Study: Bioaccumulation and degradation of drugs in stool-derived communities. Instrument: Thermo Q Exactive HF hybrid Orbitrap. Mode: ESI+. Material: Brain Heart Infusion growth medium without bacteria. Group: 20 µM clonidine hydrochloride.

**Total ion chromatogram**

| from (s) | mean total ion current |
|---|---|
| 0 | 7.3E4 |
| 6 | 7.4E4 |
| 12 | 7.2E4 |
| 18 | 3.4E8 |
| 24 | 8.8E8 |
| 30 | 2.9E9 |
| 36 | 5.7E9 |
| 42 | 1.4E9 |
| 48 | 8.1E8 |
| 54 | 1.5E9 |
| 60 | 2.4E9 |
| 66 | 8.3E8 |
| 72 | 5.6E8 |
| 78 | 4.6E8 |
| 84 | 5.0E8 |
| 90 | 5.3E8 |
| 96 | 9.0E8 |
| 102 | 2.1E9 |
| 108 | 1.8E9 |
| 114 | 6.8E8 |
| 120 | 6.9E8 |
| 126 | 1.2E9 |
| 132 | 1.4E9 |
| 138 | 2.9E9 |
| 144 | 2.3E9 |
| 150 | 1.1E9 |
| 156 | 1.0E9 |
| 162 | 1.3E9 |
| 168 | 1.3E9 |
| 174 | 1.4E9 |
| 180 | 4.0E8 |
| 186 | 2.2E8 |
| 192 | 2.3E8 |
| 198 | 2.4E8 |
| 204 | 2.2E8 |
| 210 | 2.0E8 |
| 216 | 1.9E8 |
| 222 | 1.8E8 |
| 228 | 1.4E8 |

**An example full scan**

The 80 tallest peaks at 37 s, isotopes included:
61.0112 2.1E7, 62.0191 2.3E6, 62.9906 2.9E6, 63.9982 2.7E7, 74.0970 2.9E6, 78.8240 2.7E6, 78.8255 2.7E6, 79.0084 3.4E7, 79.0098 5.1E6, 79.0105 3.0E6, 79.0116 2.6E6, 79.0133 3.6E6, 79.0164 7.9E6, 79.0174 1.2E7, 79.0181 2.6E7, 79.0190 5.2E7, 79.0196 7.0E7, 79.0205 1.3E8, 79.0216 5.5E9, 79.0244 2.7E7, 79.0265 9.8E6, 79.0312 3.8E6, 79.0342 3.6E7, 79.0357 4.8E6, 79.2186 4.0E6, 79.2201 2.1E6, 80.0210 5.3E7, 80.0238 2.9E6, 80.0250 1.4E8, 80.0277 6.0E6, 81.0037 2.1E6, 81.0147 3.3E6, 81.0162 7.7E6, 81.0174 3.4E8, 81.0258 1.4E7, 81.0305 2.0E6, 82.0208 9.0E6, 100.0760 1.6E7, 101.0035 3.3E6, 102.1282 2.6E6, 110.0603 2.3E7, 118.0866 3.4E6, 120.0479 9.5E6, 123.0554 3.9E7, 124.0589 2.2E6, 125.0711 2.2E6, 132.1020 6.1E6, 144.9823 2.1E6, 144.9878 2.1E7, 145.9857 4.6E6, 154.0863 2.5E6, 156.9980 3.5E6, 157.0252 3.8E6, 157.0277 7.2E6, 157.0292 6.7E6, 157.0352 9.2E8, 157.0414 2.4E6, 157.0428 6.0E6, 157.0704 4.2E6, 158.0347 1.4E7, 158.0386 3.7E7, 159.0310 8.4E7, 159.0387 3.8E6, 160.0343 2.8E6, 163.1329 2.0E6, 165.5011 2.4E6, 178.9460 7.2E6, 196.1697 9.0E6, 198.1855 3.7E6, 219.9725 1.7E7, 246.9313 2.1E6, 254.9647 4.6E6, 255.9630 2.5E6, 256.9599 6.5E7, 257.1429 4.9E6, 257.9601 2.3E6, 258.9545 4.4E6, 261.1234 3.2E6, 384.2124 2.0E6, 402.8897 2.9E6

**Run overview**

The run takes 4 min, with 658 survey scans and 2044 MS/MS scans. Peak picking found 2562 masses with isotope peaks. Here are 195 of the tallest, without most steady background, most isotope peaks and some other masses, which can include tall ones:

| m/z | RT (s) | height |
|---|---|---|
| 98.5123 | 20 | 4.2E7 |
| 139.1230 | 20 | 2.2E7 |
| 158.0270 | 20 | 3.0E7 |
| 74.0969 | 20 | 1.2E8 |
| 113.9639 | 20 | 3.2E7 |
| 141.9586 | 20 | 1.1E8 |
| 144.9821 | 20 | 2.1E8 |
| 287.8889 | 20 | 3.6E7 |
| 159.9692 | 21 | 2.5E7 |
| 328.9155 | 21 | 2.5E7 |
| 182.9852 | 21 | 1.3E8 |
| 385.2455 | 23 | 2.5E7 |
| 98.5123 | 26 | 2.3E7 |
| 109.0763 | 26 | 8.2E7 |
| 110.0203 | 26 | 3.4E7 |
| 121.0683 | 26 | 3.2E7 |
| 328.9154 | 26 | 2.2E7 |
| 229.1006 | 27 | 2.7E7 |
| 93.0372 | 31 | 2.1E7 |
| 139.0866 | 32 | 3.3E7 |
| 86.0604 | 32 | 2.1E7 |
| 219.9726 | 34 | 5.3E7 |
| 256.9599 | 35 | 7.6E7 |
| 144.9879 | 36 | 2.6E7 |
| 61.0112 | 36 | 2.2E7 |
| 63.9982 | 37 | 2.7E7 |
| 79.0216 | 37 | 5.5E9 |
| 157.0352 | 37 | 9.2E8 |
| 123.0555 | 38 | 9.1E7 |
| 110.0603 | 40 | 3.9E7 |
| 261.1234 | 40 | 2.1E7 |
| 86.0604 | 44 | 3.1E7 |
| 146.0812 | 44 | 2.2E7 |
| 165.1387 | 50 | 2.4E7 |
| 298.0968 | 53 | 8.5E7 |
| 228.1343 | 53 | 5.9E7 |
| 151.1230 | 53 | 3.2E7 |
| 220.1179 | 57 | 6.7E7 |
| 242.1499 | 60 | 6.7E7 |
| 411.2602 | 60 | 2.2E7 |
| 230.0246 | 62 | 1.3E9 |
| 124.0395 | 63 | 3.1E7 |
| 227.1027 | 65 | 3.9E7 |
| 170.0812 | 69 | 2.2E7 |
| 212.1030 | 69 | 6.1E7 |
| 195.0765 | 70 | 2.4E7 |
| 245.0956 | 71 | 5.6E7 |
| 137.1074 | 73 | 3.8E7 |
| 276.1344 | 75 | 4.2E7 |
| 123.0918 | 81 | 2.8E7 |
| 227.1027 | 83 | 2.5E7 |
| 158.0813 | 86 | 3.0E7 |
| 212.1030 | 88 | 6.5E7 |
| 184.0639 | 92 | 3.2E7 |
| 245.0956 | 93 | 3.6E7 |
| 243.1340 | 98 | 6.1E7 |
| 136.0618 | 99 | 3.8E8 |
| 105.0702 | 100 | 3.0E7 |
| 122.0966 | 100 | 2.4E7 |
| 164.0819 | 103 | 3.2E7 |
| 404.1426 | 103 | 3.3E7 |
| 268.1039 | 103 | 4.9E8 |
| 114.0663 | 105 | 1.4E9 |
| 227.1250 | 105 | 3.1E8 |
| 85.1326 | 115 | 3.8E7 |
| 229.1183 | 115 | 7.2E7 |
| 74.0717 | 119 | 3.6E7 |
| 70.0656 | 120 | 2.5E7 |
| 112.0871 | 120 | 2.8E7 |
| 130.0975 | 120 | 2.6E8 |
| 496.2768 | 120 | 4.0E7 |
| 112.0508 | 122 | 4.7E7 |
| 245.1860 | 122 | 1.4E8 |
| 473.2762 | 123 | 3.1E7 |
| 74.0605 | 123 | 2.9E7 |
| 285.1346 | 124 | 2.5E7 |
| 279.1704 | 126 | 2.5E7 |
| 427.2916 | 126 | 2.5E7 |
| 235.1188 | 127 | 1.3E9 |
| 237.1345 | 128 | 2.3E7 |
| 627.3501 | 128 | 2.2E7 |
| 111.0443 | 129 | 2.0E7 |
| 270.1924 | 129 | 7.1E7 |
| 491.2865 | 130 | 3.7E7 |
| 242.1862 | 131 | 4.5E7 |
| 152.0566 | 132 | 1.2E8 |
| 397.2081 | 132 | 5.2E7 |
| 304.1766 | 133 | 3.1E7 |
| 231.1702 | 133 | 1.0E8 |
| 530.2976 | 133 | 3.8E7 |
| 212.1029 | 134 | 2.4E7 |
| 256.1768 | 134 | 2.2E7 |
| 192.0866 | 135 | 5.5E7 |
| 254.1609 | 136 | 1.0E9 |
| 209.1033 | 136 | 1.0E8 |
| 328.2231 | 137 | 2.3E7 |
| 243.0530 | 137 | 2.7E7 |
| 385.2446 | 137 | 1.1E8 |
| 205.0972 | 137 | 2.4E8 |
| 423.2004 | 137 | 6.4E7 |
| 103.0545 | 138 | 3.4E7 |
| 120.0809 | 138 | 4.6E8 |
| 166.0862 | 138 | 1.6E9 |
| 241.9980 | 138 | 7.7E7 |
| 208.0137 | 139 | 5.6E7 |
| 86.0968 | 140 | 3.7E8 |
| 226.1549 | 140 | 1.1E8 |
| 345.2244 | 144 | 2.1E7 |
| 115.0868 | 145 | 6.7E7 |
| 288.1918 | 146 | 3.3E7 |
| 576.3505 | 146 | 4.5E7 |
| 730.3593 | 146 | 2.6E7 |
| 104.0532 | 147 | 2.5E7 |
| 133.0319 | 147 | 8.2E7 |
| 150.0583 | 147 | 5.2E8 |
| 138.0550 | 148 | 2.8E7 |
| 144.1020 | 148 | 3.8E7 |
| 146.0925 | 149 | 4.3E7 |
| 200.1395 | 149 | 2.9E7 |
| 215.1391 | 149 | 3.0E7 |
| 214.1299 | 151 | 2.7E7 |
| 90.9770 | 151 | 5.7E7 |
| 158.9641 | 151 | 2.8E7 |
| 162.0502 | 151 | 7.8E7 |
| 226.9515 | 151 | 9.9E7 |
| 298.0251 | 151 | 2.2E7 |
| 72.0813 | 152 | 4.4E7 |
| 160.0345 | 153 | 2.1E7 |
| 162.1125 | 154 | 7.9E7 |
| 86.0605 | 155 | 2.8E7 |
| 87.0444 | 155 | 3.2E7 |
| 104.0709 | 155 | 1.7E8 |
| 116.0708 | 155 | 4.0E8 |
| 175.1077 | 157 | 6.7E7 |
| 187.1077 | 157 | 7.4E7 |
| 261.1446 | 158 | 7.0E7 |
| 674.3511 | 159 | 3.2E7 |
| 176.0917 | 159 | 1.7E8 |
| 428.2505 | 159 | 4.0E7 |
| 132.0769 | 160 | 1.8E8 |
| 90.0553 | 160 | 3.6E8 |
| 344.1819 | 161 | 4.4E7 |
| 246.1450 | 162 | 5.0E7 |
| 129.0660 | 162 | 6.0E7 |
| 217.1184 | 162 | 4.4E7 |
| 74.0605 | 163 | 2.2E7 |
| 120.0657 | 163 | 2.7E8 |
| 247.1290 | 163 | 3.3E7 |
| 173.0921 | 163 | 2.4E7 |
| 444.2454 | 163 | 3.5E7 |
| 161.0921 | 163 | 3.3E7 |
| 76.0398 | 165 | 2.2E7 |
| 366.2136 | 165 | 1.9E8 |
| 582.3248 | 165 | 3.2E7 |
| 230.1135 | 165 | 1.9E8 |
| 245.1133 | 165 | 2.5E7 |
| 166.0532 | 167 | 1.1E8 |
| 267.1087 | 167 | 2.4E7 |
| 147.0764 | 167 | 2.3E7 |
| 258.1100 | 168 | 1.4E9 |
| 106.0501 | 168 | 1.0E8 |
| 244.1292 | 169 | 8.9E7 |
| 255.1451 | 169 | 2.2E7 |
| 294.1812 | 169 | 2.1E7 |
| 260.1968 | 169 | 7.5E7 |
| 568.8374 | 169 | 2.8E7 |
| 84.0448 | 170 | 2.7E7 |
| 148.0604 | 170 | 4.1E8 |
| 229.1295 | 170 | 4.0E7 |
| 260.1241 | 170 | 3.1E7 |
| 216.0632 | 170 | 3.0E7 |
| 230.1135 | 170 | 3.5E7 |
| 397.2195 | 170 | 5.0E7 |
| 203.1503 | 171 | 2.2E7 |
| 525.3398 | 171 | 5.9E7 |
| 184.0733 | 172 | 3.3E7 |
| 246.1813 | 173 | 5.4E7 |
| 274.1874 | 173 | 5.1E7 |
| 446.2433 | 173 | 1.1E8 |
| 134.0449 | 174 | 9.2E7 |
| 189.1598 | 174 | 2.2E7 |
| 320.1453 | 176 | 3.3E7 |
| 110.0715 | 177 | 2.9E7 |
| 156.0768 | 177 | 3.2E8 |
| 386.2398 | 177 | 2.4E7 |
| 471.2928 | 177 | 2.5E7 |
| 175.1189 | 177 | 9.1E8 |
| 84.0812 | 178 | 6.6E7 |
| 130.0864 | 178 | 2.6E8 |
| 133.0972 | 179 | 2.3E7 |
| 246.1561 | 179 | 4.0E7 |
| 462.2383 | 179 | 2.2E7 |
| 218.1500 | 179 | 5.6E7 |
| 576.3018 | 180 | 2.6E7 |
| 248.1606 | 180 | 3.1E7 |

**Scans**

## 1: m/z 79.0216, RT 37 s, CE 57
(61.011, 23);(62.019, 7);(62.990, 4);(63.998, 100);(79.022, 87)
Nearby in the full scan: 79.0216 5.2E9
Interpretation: Dimethyl sulfoxide, C[S+](C)[O-]; C2H6OS, [M+H]+. No standard was run.
Candidates for C2H6OS [M+H]+, with the chance of each: Dimethyl sulfoxide, C[S+](C)[O-] (90%) | something else (10%)
Annotated peaks: 79.022 = C2H7OS+ precursor | 62.990 = CH3OS+ (loss of CH4) | 61.011 = C2H5S+ (loss of H2O)

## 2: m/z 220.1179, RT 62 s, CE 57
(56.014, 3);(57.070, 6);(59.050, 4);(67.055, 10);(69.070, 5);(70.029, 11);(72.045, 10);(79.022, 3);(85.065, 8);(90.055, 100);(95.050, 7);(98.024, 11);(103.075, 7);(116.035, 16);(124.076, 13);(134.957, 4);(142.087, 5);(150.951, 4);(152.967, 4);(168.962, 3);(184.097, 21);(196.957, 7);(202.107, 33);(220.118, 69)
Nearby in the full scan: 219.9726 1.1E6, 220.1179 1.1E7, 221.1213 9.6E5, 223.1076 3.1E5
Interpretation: [M+H]+, C9H17NO5, CC(C)(CO)C(O)C(=O)NCCC(=O)O, pantothenic acid [level 2].
Annotated peaks: 220.118 = C9H18NO5+ precursor | 202.107 = C9H16NO4+ (loss of H2O) | 184.097 = C9H14NO3+ (loss of 2 H2O) | 142.087 = C7H12NO2+ (loss of C2H6O3) | 124.076 = C7H10NO+ | 116.035 = C4H6NO3+ (loss of C5H12O2) | 103.075 = C5H11O2+ (loss of C4H7NO3) | 98.024 = C4H4NO2+ | 95.050 = C6H7O+ | 90.055 = C3H8NO2+ (loss of C6H10O3) | 85.065 = C5H9O+ (loss of C4H9NO4) | 72.045 = C3H6NO+ (loss of C6H12O4) | 70.029 = C3H4NO+ (loss of C6H14O4) | 69.070 = C5H9+ (loss of C4H9NO5) | 67.055 = C5H7+ (loss of C4H11NO5) | 59.050 = C3H7O+ (loss of C6H11NO4) | 57.070 = C4H9+ (loss of C5H9NO5)

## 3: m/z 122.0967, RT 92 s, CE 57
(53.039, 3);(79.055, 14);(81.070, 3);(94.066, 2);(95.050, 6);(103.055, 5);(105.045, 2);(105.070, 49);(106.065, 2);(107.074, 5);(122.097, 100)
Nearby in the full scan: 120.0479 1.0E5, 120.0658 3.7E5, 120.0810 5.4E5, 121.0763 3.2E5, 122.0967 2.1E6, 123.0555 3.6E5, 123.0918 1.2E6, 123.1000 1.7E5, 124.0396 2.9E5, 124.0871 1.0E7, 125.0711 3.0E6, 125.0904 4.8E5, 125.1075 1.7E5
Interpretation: Putatively Phenethylamine (C8H11N, [M+H]+): NCCc1ccccc1 The spectrum does not separate it from 3,4-Dimethylaniline (Cc1ccc(N)cc1C).
Annotated peaks: 122.097 = C8H12N+ precursor | 105.070 = C8H9+ (loss of NH3) | 79.055 = C6H7+ (loss of C2H5N) | 53.039 = C4H5+ (loss of C4H7N)

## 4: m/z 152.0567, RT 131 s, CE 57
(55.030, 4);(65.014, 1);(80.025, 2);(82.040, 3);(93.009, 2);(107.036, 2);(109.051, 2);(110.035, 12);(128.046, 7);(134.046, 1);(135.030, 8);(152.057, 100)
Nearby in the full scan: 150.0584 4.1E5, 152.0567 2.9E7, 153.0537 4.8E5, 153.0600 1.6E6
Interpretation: Neutral formula C5H5N5O ([M+H]+); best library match guanine, SMILES Nc1nc2nc[nH]c2c(=O)[nH]1.
Annotated peaks: 152.057 = C5H6N5O+ precursor | 135.030 = C5H3N4O+ (loss of NH3) | 110.035 = C4H4N3O+ (loss of CH2N2) | 107.036 = C4H3N4+ (loss of CH3NO) | 93.009 = C4HN2O+ (loss of CH5N3) | 82.040 = C3H4N3+ (loss of C2H2N2O) | 80.025 = C3H2N3+ (loss of C2H4N2O) | 65.014 = C3HN2+ (loss of C2H5N3O) | 55.030 = C2H3N2+ (loss of C3H3N3O)

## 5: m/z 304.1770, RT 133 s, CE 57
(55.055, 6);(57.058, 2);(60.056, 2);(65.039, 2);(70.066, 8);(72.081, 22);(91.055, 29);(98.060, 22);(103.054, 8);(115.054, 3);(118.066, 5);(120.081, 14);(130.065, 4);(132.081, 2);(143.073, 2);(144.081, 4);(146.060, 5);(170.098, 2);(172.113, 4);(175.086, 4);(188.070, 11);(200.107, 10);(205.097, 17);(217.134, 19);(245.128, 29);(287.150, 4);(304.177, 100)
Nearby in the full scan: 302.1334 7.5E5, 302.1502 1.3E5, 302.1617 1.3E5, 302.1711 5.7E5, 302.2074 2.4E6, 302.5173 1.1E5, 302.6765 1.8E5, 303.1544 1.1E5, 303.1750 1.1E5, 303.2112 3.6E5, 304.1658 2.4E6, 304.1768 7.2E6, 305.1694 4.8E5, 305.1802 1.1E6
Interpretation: Likely N=C(N)NCCCC1NC(=O)C(Cc2ccccc2)NC1=O or a close isomer (C15H21N5O2, [M+H]+).
Annotated peaks: 304.177 = C15H22N5O2+ precursor | 287.150 = C15H19N4O2+ (loss of NH3) | 245.128 = C14H17N2O2+ (loss of CH5N3) | 217.134 = C13H17N2O+ (loss of C2H5N3O) | 205.097 = C11H13N2O2+ (loss of C4H9N3) | 200.107 = C13H14NO+ (loss of C2H8N4O) | 188.070 = C11H10NO2+ (loss of C4H12N4) | 175.086 = C8H9N5+• | 172.113 = C12H14N+ (loss of C3H8N4O2) | 146.060 = C9H8NO+ (loss of C6H14N4O) | 144.081 = C10H10N+ (loss of C5H12N4O2) | 132.081 = C9H10N+ (loss of C6H12N4O2) | 130.065 = C9H8N+ (loss of C6H14N4O2) | 120.081 = C8H10N+ (loss of C7H12N4O2) | 118.066 = C8H8N+ (loss of C7H14N4O2) | 115.054 = C9H7+ (loss of C6H15N5O2) | 103.054 = C8H7+ | 98.060 = C5H8NO+ | 91.055 = C7H7+ | 72.081 = C4H10N+ | 70.066 = C4H8N+ | 65.039 = C5H5+ | 55.055 = C4H7+

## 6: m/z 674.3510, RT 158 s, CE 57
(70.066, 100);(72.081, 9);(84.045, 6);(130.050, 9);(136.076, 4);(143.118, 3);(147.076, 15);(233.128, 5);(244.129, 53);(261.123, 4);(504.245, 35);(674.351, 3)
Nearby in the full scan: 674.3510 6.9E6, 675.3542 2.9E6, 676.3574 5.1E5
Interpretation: Tentatively CC(N)C(=O)NC(C(=O)N1CCCC1C(=O)NC(Cc1ccc(O)cc1)C(=O)N1CCCC1C(=O)NC(CCC(N)=O)C(=O)O)C(C)C or a related isomer (C32H47N7O9, [M+H]+).
Annotated peaks: 674.351 = C32H48N7O9+ precursor | 504.245 = C24H34N5O7+ (loss of C8H14N2O2) | 244.129 = C10H18N3O4+ | 233.128 = C13H17N2O2+ | 147.076 = C5H11N2O3+ | 130.050 = C5H8NO3+ | 84.045 = C4H6NO+ | 72.081 = C4H10N+ | 70.066 = C4H8N+

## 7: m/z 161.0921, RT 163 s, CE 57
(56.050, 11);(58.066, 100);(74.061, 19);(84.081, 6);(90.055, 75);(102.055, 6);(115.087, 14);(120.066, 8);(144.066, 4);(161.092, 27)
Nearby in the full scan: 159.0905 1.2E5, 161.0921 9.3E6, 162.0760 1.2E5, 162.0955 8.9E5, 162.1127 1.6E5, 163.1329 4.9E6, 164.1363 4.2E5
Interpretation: Likely alanyl-L-alanine, CC(N)C(=O)NC(C)C(=O)O or a close isomer (C6H12N2O3, [M+H]+). Likely class: Carboxylic acids and derivatives.
Annotated peaks: 161.092 = C6H13N2O3+ precursor | 120.066 = C4H10NO3+ (loss of C2H3N) | 115.087 = C5H11N2O+ (loss of CH2O2) | 102.055 = C4H8NO2+ (loss of C2H5NO) | 90.055 = C3H8NO2+ (loss of C3H5NO) | 84.081 = C5H10N+ (loss of CH3NO3) | 74.061 = C3H8NO+ (loss of C3H5NO2) | 58.066 = C3H8N+ (loss of C3H5NO3) | 56.050 = C3H6N+ (loss of C3H7NO3)

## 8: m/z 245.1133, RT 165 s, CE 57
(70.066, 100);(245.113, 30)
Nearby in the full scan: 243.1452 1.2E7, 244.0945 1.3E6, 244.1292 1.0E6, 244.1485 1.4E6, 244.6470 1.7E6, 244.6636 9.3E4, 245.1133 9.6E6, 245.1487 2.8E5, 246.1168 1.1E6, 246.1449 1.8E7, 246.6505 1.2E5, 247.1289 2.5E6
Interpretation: Likely Prolylglutamic acid, O=C(O)CCC(NC(=O)C1CCCN1)C(=O)O or a close isomer (C10H16N2O5, [M+H]+). Likely class: Carboxylic acids and derivatives.
Annotated peaks: 245.113 = C10H17N2O5+ precursor | 70.066 = C4H8N+ (loss of C6H9NO5)

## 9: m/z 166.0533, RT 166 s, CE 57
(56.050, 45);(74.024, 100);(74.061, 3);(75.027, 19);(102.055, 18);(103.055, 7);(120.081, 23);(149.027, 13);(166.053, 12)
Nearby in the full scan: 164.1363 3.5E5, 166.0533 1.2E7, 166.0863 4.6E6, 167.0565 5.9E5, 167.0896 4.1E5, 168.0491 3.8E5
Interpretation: Neutral formula C5H11NO3S ([M+H]+); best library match Methionine sulfoxide, SMILES CS(=O)CCC(N)C(=O)O.
Annotated peaks: 166.053 = C5H12NO3S+ precursor | 149.027 = C5H9O3S+ (loss of NH3) | 102.055 = C4H8NO2+ (loss of CH4OS) | 74.061 = C3H8NO+ (loss of C2H4O2S) | 74.024 = C2H4NO2+ (loss of C3H8OS) | 56.050 = C3H6N+ (loss of C2H6O3S)

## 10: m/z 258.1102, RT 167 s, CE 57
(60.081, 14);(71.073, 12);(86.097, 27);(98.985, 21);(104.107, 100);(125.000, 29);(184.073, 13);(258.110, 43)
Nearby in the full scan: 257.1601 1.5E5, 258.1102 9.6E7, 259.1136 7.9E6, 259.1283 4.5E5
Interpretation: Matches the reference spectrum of Glycero-3-phosphocholine. Formula C8H20NO6P, ion [M+H]+, structure C[N+](C)(C)CCOP(=O)([O-])OCC(O)CO.
Annotated peaks: 258.110 = C8H21NO6P+ precursor | 184.073 = C5H15NO4P+ (loss of C3H6O2) | 125.000 = C2H6O4P+ (loss of C6H15NO2) | 104.107 = C5H14NO+ (loss of C3H7O5P) | 98.985 = H4O4P+ (loss of C8H17NO2) | 86.097 = C5H12N+ (loss of C3H9O6P) | 60.081 = C3H10N+ (loss of C5H11O6P)

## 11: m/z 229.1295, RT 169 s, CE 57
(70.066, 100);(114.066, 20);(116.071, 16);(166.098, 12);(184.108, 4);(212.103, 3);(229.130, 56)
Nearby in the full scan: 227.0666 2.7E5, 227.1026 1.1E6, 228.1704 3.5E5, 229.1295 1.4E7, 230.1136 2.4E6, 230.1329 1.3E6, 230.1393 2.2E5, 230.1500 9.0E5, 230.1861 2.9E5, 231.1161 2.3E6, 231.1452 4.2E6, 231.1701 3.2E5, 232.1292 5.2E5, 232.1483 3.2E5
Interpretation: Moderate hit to N(delta)-(5-Methyl-4-oxo-2-imidazolin-2-yl)ornithine, CC1N=C(NCCCC(N)C(=O)O)NC1=O; C9H16N4O3 as [M+H]+. The formula is firmer than the structure. The isomer Cc1[nH]c(NCCCC(N)C(=O)O)nc1O fits about as well.
Annotated peaks: 229.130 = C9H17N4O3+ precursor | 212.103 = C9H14N3O3+ (loss of NH3) | 184.108 = C8H14N3O2+ (loss of CH3NO) | 166.098 = C8H12N3O+ (loss of CH5NO2) | 116.071 = C5H10NO2+ (loss of C4H7N3O) | 114.066 = C4H8N3O+ (loss of C5H9NO2) | 70.066 = C4H8N+ (loss of C5H9N3O3)

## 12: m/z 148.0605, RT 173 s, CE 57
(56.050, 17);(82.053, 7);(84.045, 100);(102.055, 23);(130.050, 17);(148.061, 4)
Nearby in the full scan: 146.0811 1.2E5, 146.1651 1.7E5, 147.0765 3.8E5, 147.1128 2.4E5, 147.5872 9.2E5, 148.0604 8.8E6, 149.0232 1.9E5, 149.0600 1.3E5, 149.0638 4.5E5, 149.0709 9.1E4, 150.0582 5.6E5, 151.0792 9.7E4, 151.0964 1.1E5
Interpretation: Level 2: glutamic acid | C5H9NO4 | [M+H]+ | NC(CCC(=O)O)C(=O)O. (Carboxylic acids and derivatives).
Annotated peaks: 148.061 = C5H10NO4+ precursor | 130.050 = C5H8NO3+ (loss of H2O) | 102.055 = C4H8NO2+ (loss of CH2O2) | 84.045 = C4H6NO+ (loss of CH2O2 + H2O) | 56.050 = C3H6N+ (loss of C2H4O4)

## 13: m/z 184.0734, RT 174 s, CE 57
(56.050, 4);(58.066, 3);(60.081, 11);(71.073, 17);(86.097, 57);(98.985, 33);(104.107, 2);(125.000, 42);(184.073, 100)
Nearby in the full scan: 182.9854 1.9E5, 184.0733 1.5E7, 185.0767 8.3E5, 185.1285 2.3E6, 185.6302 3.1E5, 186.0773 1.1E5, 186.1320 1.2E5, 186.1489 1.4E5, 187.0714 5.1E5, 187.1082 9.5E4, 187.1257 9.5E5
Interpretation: [M]+ of Phosphocholine (C5H15NO4P); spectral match. C[N+](C)(C)CCOP(=O)(O)O. Belongs to Organonitrogen compounds.
Annotated peaks: 184.073 = C5H15NO4P+ precursor | 125.000 = C2H6O4P+ (loss of C3H9N) | 104.107 = C5H14NO+ choline | 98.985 = H4O4P+ (loss of C5H11N) | 86.097 = C5H12N+ (loss of H3PO4) | 60.081 = C3H10N+ protonated trimethylamine | 58.066 = C3H8N+ dimethyliminium | 56.050 = C3H6N+

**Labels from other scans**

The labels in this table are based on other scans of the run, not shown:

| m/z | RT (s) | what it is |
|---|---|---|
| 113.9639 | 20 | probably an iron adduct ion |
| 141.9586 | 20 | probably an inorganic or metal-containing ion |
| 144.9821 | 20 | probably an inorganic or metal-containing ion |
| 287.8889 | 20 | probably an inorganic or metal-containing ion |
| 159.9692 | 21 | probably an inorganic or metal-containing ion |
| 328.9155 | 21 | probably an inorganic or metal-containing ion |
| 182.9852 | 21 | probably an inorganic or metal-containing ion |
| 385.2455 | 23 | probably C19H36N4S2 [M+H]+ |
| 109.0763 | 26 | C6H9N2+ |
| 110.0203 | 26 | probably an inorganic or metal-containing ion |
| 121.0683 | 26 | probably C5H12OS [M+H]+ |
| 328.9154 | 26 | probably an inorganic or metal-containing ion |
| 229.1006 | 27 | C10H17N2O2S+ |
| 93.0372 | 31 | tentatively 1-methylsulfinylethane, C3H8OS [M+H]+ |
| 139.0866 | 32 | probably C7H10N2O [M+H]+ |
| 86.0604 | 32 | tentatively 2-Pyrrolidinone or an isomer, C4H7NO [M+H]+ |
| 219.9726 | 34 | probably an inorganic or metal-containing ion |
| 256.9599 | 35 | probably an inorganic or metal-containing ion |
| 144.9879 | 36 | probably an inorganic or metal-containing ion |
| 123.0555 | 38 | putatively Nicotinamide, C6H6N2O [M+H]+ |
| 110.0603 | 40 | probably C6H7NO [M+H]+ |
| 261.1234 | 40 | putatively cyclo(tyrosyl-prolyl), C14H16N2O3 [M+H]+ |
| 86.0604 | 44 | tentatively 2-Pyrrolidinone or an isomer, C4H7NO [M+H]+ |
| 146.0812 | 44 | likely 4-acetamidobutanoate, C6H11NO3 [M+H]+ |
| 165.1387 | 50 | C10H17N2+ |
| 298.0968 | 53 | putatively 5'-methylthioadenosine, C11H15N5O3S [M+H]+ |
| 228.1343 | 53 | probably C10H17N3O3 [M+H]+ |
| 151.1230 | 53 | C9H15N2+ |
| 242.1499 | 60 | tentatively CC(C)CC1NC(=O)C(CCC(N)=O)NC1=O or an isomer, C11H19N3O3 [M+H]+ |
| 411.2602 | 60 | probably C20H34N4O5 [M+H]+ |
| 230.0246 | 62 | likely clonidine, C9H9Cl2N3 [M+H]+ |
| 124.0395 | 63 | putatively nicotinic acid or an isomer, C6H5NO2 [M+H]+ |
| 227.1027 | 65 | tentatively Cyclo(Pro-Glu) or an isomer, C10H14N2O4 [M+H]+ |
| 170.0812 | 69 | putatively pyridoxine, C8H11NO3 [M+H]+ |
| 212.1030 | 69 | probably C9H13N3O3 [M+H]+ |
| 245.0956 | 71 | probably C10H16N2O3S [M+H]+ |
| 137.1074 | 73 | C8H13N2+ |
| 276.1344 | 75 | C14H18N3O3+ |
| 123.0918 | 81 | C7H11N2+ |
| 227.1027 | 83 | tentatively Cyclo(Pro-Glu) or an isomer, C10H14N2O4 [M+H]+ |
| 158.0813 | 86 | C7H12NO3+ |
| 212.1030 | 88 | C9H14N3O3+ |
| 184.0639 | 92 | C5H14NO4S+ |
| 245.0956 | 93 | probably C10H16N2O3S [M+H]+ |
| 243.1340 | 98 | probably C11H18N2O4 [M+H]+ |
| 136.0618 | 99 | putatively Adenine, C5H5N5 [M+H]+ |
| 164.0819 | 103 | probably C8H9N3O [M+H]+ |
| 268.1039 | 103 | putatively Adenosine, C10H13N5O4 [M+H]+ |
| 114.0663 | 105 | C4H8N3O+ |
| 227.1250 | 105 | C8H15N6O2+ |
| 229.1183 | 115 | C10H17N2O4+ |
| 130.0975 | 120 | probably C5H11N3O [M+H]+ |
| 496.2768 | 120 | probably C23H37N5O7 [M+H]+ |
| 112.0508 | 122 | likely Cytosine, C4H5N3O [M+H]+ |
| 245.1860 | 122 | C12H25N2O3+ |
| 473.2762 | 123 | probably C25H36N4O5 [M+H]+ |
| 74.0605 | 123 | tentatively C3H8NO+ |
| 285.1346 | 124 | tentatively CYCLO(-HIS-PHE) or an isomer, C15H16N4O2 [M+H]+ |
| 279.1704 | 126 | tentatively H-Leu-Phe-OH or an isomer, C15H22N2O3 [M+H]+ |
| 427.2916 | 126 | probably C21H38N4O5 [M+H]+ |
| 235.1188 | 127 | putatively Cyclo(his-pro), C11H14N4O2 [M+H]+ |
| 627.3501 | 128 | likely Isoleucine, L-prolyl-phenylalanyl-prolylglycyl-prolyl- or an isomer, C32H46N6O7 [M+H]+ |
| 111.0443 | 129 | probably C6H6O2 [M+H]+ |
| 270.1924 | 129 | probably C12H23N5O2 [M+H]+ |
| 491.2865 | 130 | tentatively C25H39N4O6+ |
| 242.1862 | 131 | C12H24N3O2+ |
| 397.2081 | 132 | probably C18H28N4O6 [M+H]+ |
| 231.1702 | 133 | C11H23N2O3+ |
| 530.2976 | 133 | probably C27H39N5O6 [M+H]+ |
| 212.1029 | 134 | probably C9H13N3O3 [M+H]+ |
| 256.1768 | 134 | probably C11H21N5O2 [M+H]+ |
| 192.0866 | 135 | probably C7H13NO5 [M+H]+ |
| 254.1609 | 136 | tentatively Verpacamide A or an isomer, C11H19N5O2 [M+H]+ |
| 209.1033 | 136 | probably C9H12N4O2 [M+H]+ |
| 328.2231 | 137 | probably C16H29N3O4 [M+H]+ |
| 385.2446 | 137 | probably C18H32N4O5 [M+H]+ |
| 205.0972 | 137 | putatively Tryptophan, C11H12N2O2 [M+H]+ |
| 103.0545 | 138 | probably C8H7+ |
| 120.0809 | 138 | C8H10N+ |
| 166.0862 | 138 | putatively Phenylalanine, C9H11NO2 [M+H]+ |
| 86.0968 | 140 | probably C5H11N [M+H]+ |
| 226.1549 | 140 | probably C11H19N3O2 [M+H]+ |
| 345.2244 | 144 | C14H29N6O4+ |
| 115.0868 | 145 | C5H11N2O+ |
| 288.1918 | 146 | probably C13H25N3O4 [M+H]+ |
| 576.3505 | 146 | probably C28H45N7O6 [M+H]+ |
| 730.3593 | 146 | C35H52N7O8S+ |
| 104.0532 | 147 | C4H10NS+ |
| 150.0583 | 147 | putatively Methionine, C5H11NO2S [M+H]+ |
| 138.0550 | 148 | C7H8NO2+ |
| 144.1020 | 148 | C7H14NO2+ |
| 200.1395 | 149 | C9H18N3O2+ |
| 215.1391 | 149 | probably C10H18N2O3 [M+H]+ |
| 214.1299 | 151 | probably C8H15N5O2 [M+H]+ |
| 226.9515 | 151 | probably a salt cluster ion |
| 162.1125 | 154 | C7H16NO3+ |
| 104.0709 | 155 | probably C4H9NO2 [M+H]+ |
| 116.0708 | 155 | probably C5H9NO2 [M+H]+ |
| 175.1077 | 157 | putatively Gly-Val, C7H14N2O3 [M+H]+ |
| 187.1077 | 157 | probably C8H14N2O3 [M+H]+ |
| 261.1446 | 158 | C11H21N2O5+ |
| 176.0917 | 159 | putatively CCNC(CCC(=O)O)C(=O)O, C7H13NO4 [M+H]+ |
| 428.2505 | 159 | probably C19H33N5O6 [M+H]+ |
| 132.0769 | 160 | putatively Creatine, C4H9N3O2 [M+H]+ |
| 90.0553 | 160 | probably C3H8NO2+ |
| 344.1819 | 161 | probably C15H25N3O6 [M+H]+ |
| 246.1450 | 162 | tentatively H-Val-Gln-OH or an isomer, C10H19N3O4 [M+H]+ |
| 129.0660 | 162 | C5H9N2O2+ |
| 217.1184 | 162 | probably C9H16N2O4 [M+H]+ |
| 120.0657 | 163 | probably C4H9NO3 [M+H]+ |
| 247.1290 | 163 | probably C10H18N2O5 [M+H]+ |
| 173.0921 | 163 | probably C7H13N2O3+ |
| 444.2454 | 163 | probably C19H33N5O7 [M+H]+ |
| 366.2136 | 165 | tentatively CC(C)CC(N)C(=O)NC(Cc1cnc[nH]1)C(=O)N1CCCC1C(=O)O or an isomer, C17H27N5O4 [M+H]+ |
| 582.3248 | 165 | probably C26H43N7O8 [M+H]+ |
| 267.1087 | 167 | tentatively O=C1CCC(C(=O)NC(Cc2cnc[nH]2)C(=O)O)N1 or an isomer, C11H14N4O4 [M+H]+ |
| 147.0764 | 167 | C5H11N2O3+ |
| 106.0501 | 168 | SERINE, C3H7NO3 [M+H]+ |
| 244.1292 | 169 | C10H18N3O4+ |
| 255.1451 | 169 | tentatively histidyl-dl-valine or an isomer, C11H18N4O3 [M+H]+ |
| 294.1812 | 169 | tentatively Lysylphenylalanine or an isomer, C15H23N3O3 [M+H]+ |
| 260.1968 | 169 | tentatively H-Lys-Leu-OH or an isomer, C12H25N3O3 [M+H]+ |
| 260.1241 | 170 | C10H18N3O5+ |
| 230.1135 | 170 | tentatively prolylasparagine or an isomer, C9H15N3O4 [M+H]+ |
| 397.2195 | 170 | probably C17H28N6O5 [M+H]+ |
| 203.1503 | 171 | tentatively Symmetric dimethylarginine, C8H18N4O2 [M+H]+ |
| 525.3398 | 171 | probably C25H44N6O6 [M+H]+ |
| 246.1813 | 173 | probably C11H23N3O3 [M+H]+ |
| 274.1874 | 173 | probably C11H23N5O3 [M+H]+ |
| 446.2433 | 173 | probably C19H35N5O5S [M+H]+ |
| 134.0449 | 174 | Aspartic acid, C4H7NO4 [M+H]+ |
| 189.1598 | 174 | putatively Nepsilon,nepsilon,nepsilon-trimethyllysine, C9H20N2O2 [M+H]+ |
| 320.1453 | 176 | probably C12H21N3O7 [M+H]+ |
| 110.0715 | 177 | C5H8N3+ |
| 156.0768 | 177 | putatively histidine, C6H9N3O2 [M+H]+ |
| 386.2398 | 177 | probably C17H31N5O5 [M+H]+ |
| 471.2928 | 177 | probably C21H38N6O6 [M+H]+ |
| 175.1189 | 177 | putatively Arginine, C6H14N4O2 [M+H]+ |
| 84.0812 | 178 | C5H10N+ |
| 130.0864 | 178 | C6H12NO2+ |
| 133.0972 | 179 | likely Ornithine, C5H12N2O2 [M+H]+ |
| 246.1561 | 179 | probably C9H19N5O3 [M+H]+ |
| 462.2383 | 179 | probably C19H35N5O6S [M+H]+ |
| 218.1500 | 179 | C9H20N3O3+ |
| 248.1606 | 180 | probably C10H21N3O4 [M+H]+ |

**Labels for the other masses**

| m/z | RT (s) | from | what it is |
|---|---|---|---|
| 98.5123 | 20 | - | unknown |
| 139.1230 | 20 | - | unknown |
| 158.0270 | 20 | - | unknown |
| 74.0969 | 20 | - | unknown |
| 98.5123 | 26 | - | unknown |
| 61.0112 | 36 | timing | probably [M+H-H2O]+ of the molecule that gives 79.0216 (Dimethyl sulfoxide), usually a lab contaminant |
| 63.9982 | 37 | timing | probably an in-source fragment of the molecule that gives 79.0216 (Dimethyl sulfoxide), usually a lab contaminant |
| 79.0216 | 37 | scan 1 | Dimethyl sulfoxide, C2H6OS [M+H]+, usually a lab contaminant |
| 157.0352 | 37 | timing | probably [2M+H]+ of the molecule that gives 79.0216 (Dimethyl sulfoxide), usually a lab contaminant |
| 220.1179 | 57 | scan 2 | putatively pantothenic acid, C9H17NO5 [M+H]+ |
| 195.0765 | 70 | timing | probably [M+H-NH3]+ of the molecule that gives 212.1030 (C9H13N3O3) |
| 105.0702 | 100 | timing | probably [M+H-NH3]+ of the molecule that gives 122.0966 (putatively Phenethylamine or an isomer) |
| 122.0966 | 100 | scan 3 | putatively Phenethylamine or an isomer, C8H11N [M+H]+ |
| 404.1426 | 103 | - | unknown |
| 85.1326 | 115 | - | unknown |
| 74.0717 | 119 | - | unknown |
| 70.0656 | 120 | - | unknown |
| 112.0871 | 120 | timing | probably [M+H-H2O]+ of the molecule that gives 130.0975 (C5H11N3O) |
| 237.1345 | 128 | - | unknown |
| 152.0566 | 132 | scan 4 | putatively guanine, C5H5N5O [M+H]+ |
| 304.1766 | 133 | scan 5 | likely N=C(N)NCCCC1NC(=O)C(Cc2ccccc2)NC1=O or an isomer, C15H21N5O2 [M+H]+ |
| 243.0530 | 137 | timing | probably [M+K]+ of the molecule that gives 205.0972 (putatively Tryptophan) |
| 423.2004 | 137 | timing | probably [M+K]+ of the molecule that gives 385.2446 (C18H32N4O5) |
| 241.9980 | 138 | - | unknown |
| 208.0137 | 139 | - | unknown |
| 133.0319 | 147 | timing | probably [M+H-NH3]+ of the molecule that gives 150.0583 (putatively Methionine) |
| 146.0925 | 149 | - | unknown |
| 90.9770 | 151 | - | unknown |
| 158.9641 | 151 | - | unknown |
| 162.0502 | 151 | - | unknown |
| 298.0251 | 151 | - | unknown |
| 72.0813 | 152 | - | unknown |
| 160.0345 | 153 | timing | probably [M+2Na-H]+ of the molecule that gives 116.0708 (C5H9NO2) |
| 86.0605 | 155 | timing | probably [M+H-H2O]+ of the molecule that gives 104.0709 (C4H9NO2) |
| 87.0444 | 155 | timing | probably [M+H-NH3]+ of the molecule that gives 104.0709 (C4H9NO2) |
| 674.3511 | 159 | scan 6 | tentatively CC(N)C(=O)NC(C(=O)N1CCCC1C(=O)NC(Cc1ccc(O)cc1)C(=O)N1CCCC1C(=O)NC(CCC(N)=O)C(=O)O)C(C)C or an isomer, C32H47N7O9 [M+H]+ |
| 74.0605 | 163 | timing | probably an in-source fragment of the molecule that gives 161.0921 (likely alanyl-L-alanine or an isomer) |
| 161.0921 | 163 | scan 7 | likely alanyl-L-alanine or an isomer, C6H12N2O3 [M+H]+ |
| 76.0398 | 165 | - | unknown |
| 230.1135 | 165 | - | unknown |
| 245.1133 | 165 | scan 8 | likely Prolylglutamic acid or an isomer, C10H16N2O5 [M+H]+ |
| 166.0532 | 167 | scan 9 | putatively Methionine sulfoxide, C5H11NO3S [M+H]+ |
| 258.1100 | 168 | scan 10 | putatively Glycero-3-phosphocholine, C8H20NO6P [M+H]+ |
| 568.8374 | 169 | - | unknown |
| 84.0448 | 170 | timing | probably an in-source fragment of the molecule that gives 148.0604 (putatively glutamic acid) |
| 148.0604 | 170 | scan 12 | putatively glutamic acid, C5H9NO4 [M+H]+ |
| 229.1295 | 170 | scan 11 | tentatively N(delta)-(5-Methyl-4-oxo-2-imidazolin-2-yl)ornithine or an isomer, C9H16N4O3 [M+H]+ |
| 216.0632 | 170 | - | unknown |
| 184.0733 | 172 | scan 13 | putatively Phosphocholine, C5H15NO4P [M]+ |
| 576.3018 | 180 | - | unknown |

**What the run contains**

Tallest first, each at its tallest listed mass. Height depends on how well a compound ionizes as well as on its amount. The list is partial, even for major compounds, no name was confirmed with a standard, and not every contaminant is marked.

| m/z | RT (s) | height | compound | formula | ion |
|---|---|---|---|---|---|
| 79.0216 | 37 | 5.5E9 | Dimethyl sulfoxide, usually a lab contaminant | C2H6OS | [M+H]+ |
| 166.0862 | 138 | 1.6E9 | putatively Phenylalanine | C9H11NO2 | [M+H]+ |
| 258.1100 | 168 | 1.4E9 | putatively Glycero-3-phosphocholine | C8H20NO6P | [M+H]+ |
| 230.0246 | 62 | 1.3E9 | likely clonidine | C9H9Cl2N3 | [M+H]+ |
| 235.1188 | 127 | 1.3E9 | putatively Cyclo(his-pro) | C11H14N4O2 | [M+H]+ |
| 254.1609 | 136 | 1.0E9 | tentatively Verpacamide A or an isomer | C11H19N5O2 | [M+H]+ |
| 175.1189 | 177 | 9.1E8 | putatively Arginine | C6H14N4O2 | [M+H]+ |
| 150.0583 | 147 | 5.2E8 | putatively Methionine | C5H11NO2S | [M+H]+ |
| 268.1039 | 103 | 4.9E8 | putatively Adenosine | C10H13N5O4 | [M+H]+ |
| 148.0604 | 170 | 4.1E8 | putatively glutamic acid | C5H9NO4 | [M+H]+ |
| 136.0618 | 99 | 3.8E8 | putatively Adenine | C5H5N5 | [M+H]+ |
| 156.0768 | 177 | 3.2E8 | putatively histidine | C6H9N3O2 | [M+H]+ |
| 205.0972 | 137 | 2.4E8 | putatively Tryptophan | C11H12N2O2 | [M+H]+ |
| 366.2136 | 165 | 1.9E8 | tentatively CC(C)CC(N)C(=O)NC(Cc1cnc[nH]1)C(=O)N1CCCC1C(=O)O or an isomer | C17H27N5O4 | [M+H]+ |
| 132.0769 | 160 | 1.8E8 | putatively Creatine | C4H9N3O2 | [M+H]+ |
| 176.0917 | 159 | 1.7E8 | putatively CCNC(CCC(=O)O)C(=O)O | C7H13NO4 | [M+H]+ |
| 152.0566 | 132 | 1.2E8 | putatively guanine | C5H5N5O | [M+H]+ |
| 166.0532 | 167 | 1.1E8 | putatively Methionine sulfoxide | C5H11NO3S | [M+H]+ |
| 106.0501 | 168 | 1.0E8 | SERINE | C3H7NO3 | [M+H]+ |
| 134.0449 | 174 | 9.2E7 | Aspartic acid | C4H7NO4 | [M+H]+ |
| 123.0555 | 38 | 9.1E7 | putatively Nicotinamide | C6H6N2O | [M+H]+ |
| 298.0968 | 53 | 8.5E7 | putatively 5'-methylthioadenosine | C11H15N5O3S | [M+H]+ |
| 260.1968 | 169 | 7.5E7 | tentatively H-Lys-Leu-OH or an isomer | C12H25N3O3 | [M+H]+ |
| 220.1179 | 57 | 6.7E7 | putatively pantothenic acid | C9H17NO5 | [M+H]+ |
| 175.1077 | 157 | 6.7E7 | putatively Gly-Val | C7H14N2O3 | [M+H]+ |
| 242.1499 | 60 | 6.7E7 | tentatively CC(C)CC1NC(=O)C(CCC(N)=O)NC1=O or an isomer | C11H19N3O3 | [M+H]+ |
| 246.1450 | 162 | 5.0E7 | tentatively H-Val-Gln-OH or an isomer | C10H19N3O4 | [M+H]+ |
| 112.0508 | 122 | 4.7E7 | likely Cytosine | C4H5N3O | [M+H]+ |
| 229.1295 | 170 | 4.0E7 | tentatively N(delta)-(5-Methyl-4-oxo-2-imidazolin-2-yl)ornithine or an isomer | C9H16N4O3 | [M+H]+ |
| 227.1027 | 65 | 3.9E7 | tentatively Cyclo(Pro-Glu) or an isomer | C10H14N2O4 | [M+H]+ |
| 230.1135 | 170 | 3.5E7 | tentatively prolylasparagine or an isomer | C9H15N3O4 | [M+H]+ |
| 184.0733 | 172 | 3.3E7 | putatively Phosphocholine | C5H15NO4P | [M]+ |
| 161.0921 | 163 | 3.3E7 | likely alanyl-L-alanine or an isomer | C6H12N2O3 | [M+H]+ |
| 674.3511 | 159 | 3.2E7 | tentatively CC(N)C(=O)NC(C(=O)N1CCCC1C(=O)NC(Cc1ccc(O)cc1)C(=O)N1CCCC1C(=O)NC(CCC(N)=O)C(=O)O)C(C)C or an isomer | C32H47N7O9 | [M+H]+ |
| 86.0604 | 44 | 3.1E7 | tentatively 2-Pyrrolidinone or an isomer | C4H7NO | [M+H]+ |
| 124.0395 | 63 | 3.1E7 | putatively nicotinic acid or an isomer | C6H5NO2 | [M+H]+ |
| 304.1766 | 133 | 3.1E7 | likely N=C(N)NCCCC1NC(=O)C(Cc2ccccc2)NC1=O or an isomer | C15H21N5O2 | [M+H]+ |
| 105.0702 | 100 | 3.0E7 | putatively Phenethylamine or an isomer | C8H11N | probably [M+H-NH3]+ |
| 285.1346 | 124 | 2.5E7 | tentatively CYCLO(-HIS-PHE) or an isomer | C15H16N4O2 | [M+H]+ |
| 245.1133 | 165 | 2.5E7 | likely Prolylglutamic acid or an isomer | C10H16N2O5 | [M+H]+ |
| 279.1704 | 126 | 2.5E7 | tentatively H-Leu-Phe-OH or an isomer | C15H22N2O3 | [M+H]+ |
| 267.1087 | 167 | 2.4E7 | tentatively O=C1CCC(C(=O)NC(Cc2cnc[nH]2)C(=O)O)N1 or an isomer | C11H14N4O4 | [M+H]+ |
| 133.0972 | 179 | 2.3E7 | likely Ornithine | C5H12N2O2 | [M+H]+ |
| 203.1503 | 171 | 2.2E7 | tentatively Symmetric dimethylarginine | C8H18N4O2 | [M+H]+ |
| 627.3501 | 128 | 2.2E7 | likely Isoleucine, L-prolyl-phenylalanyl-prolylglycyl-prolyl- or an isomer | C32H46N6O7 | [M+H]+ |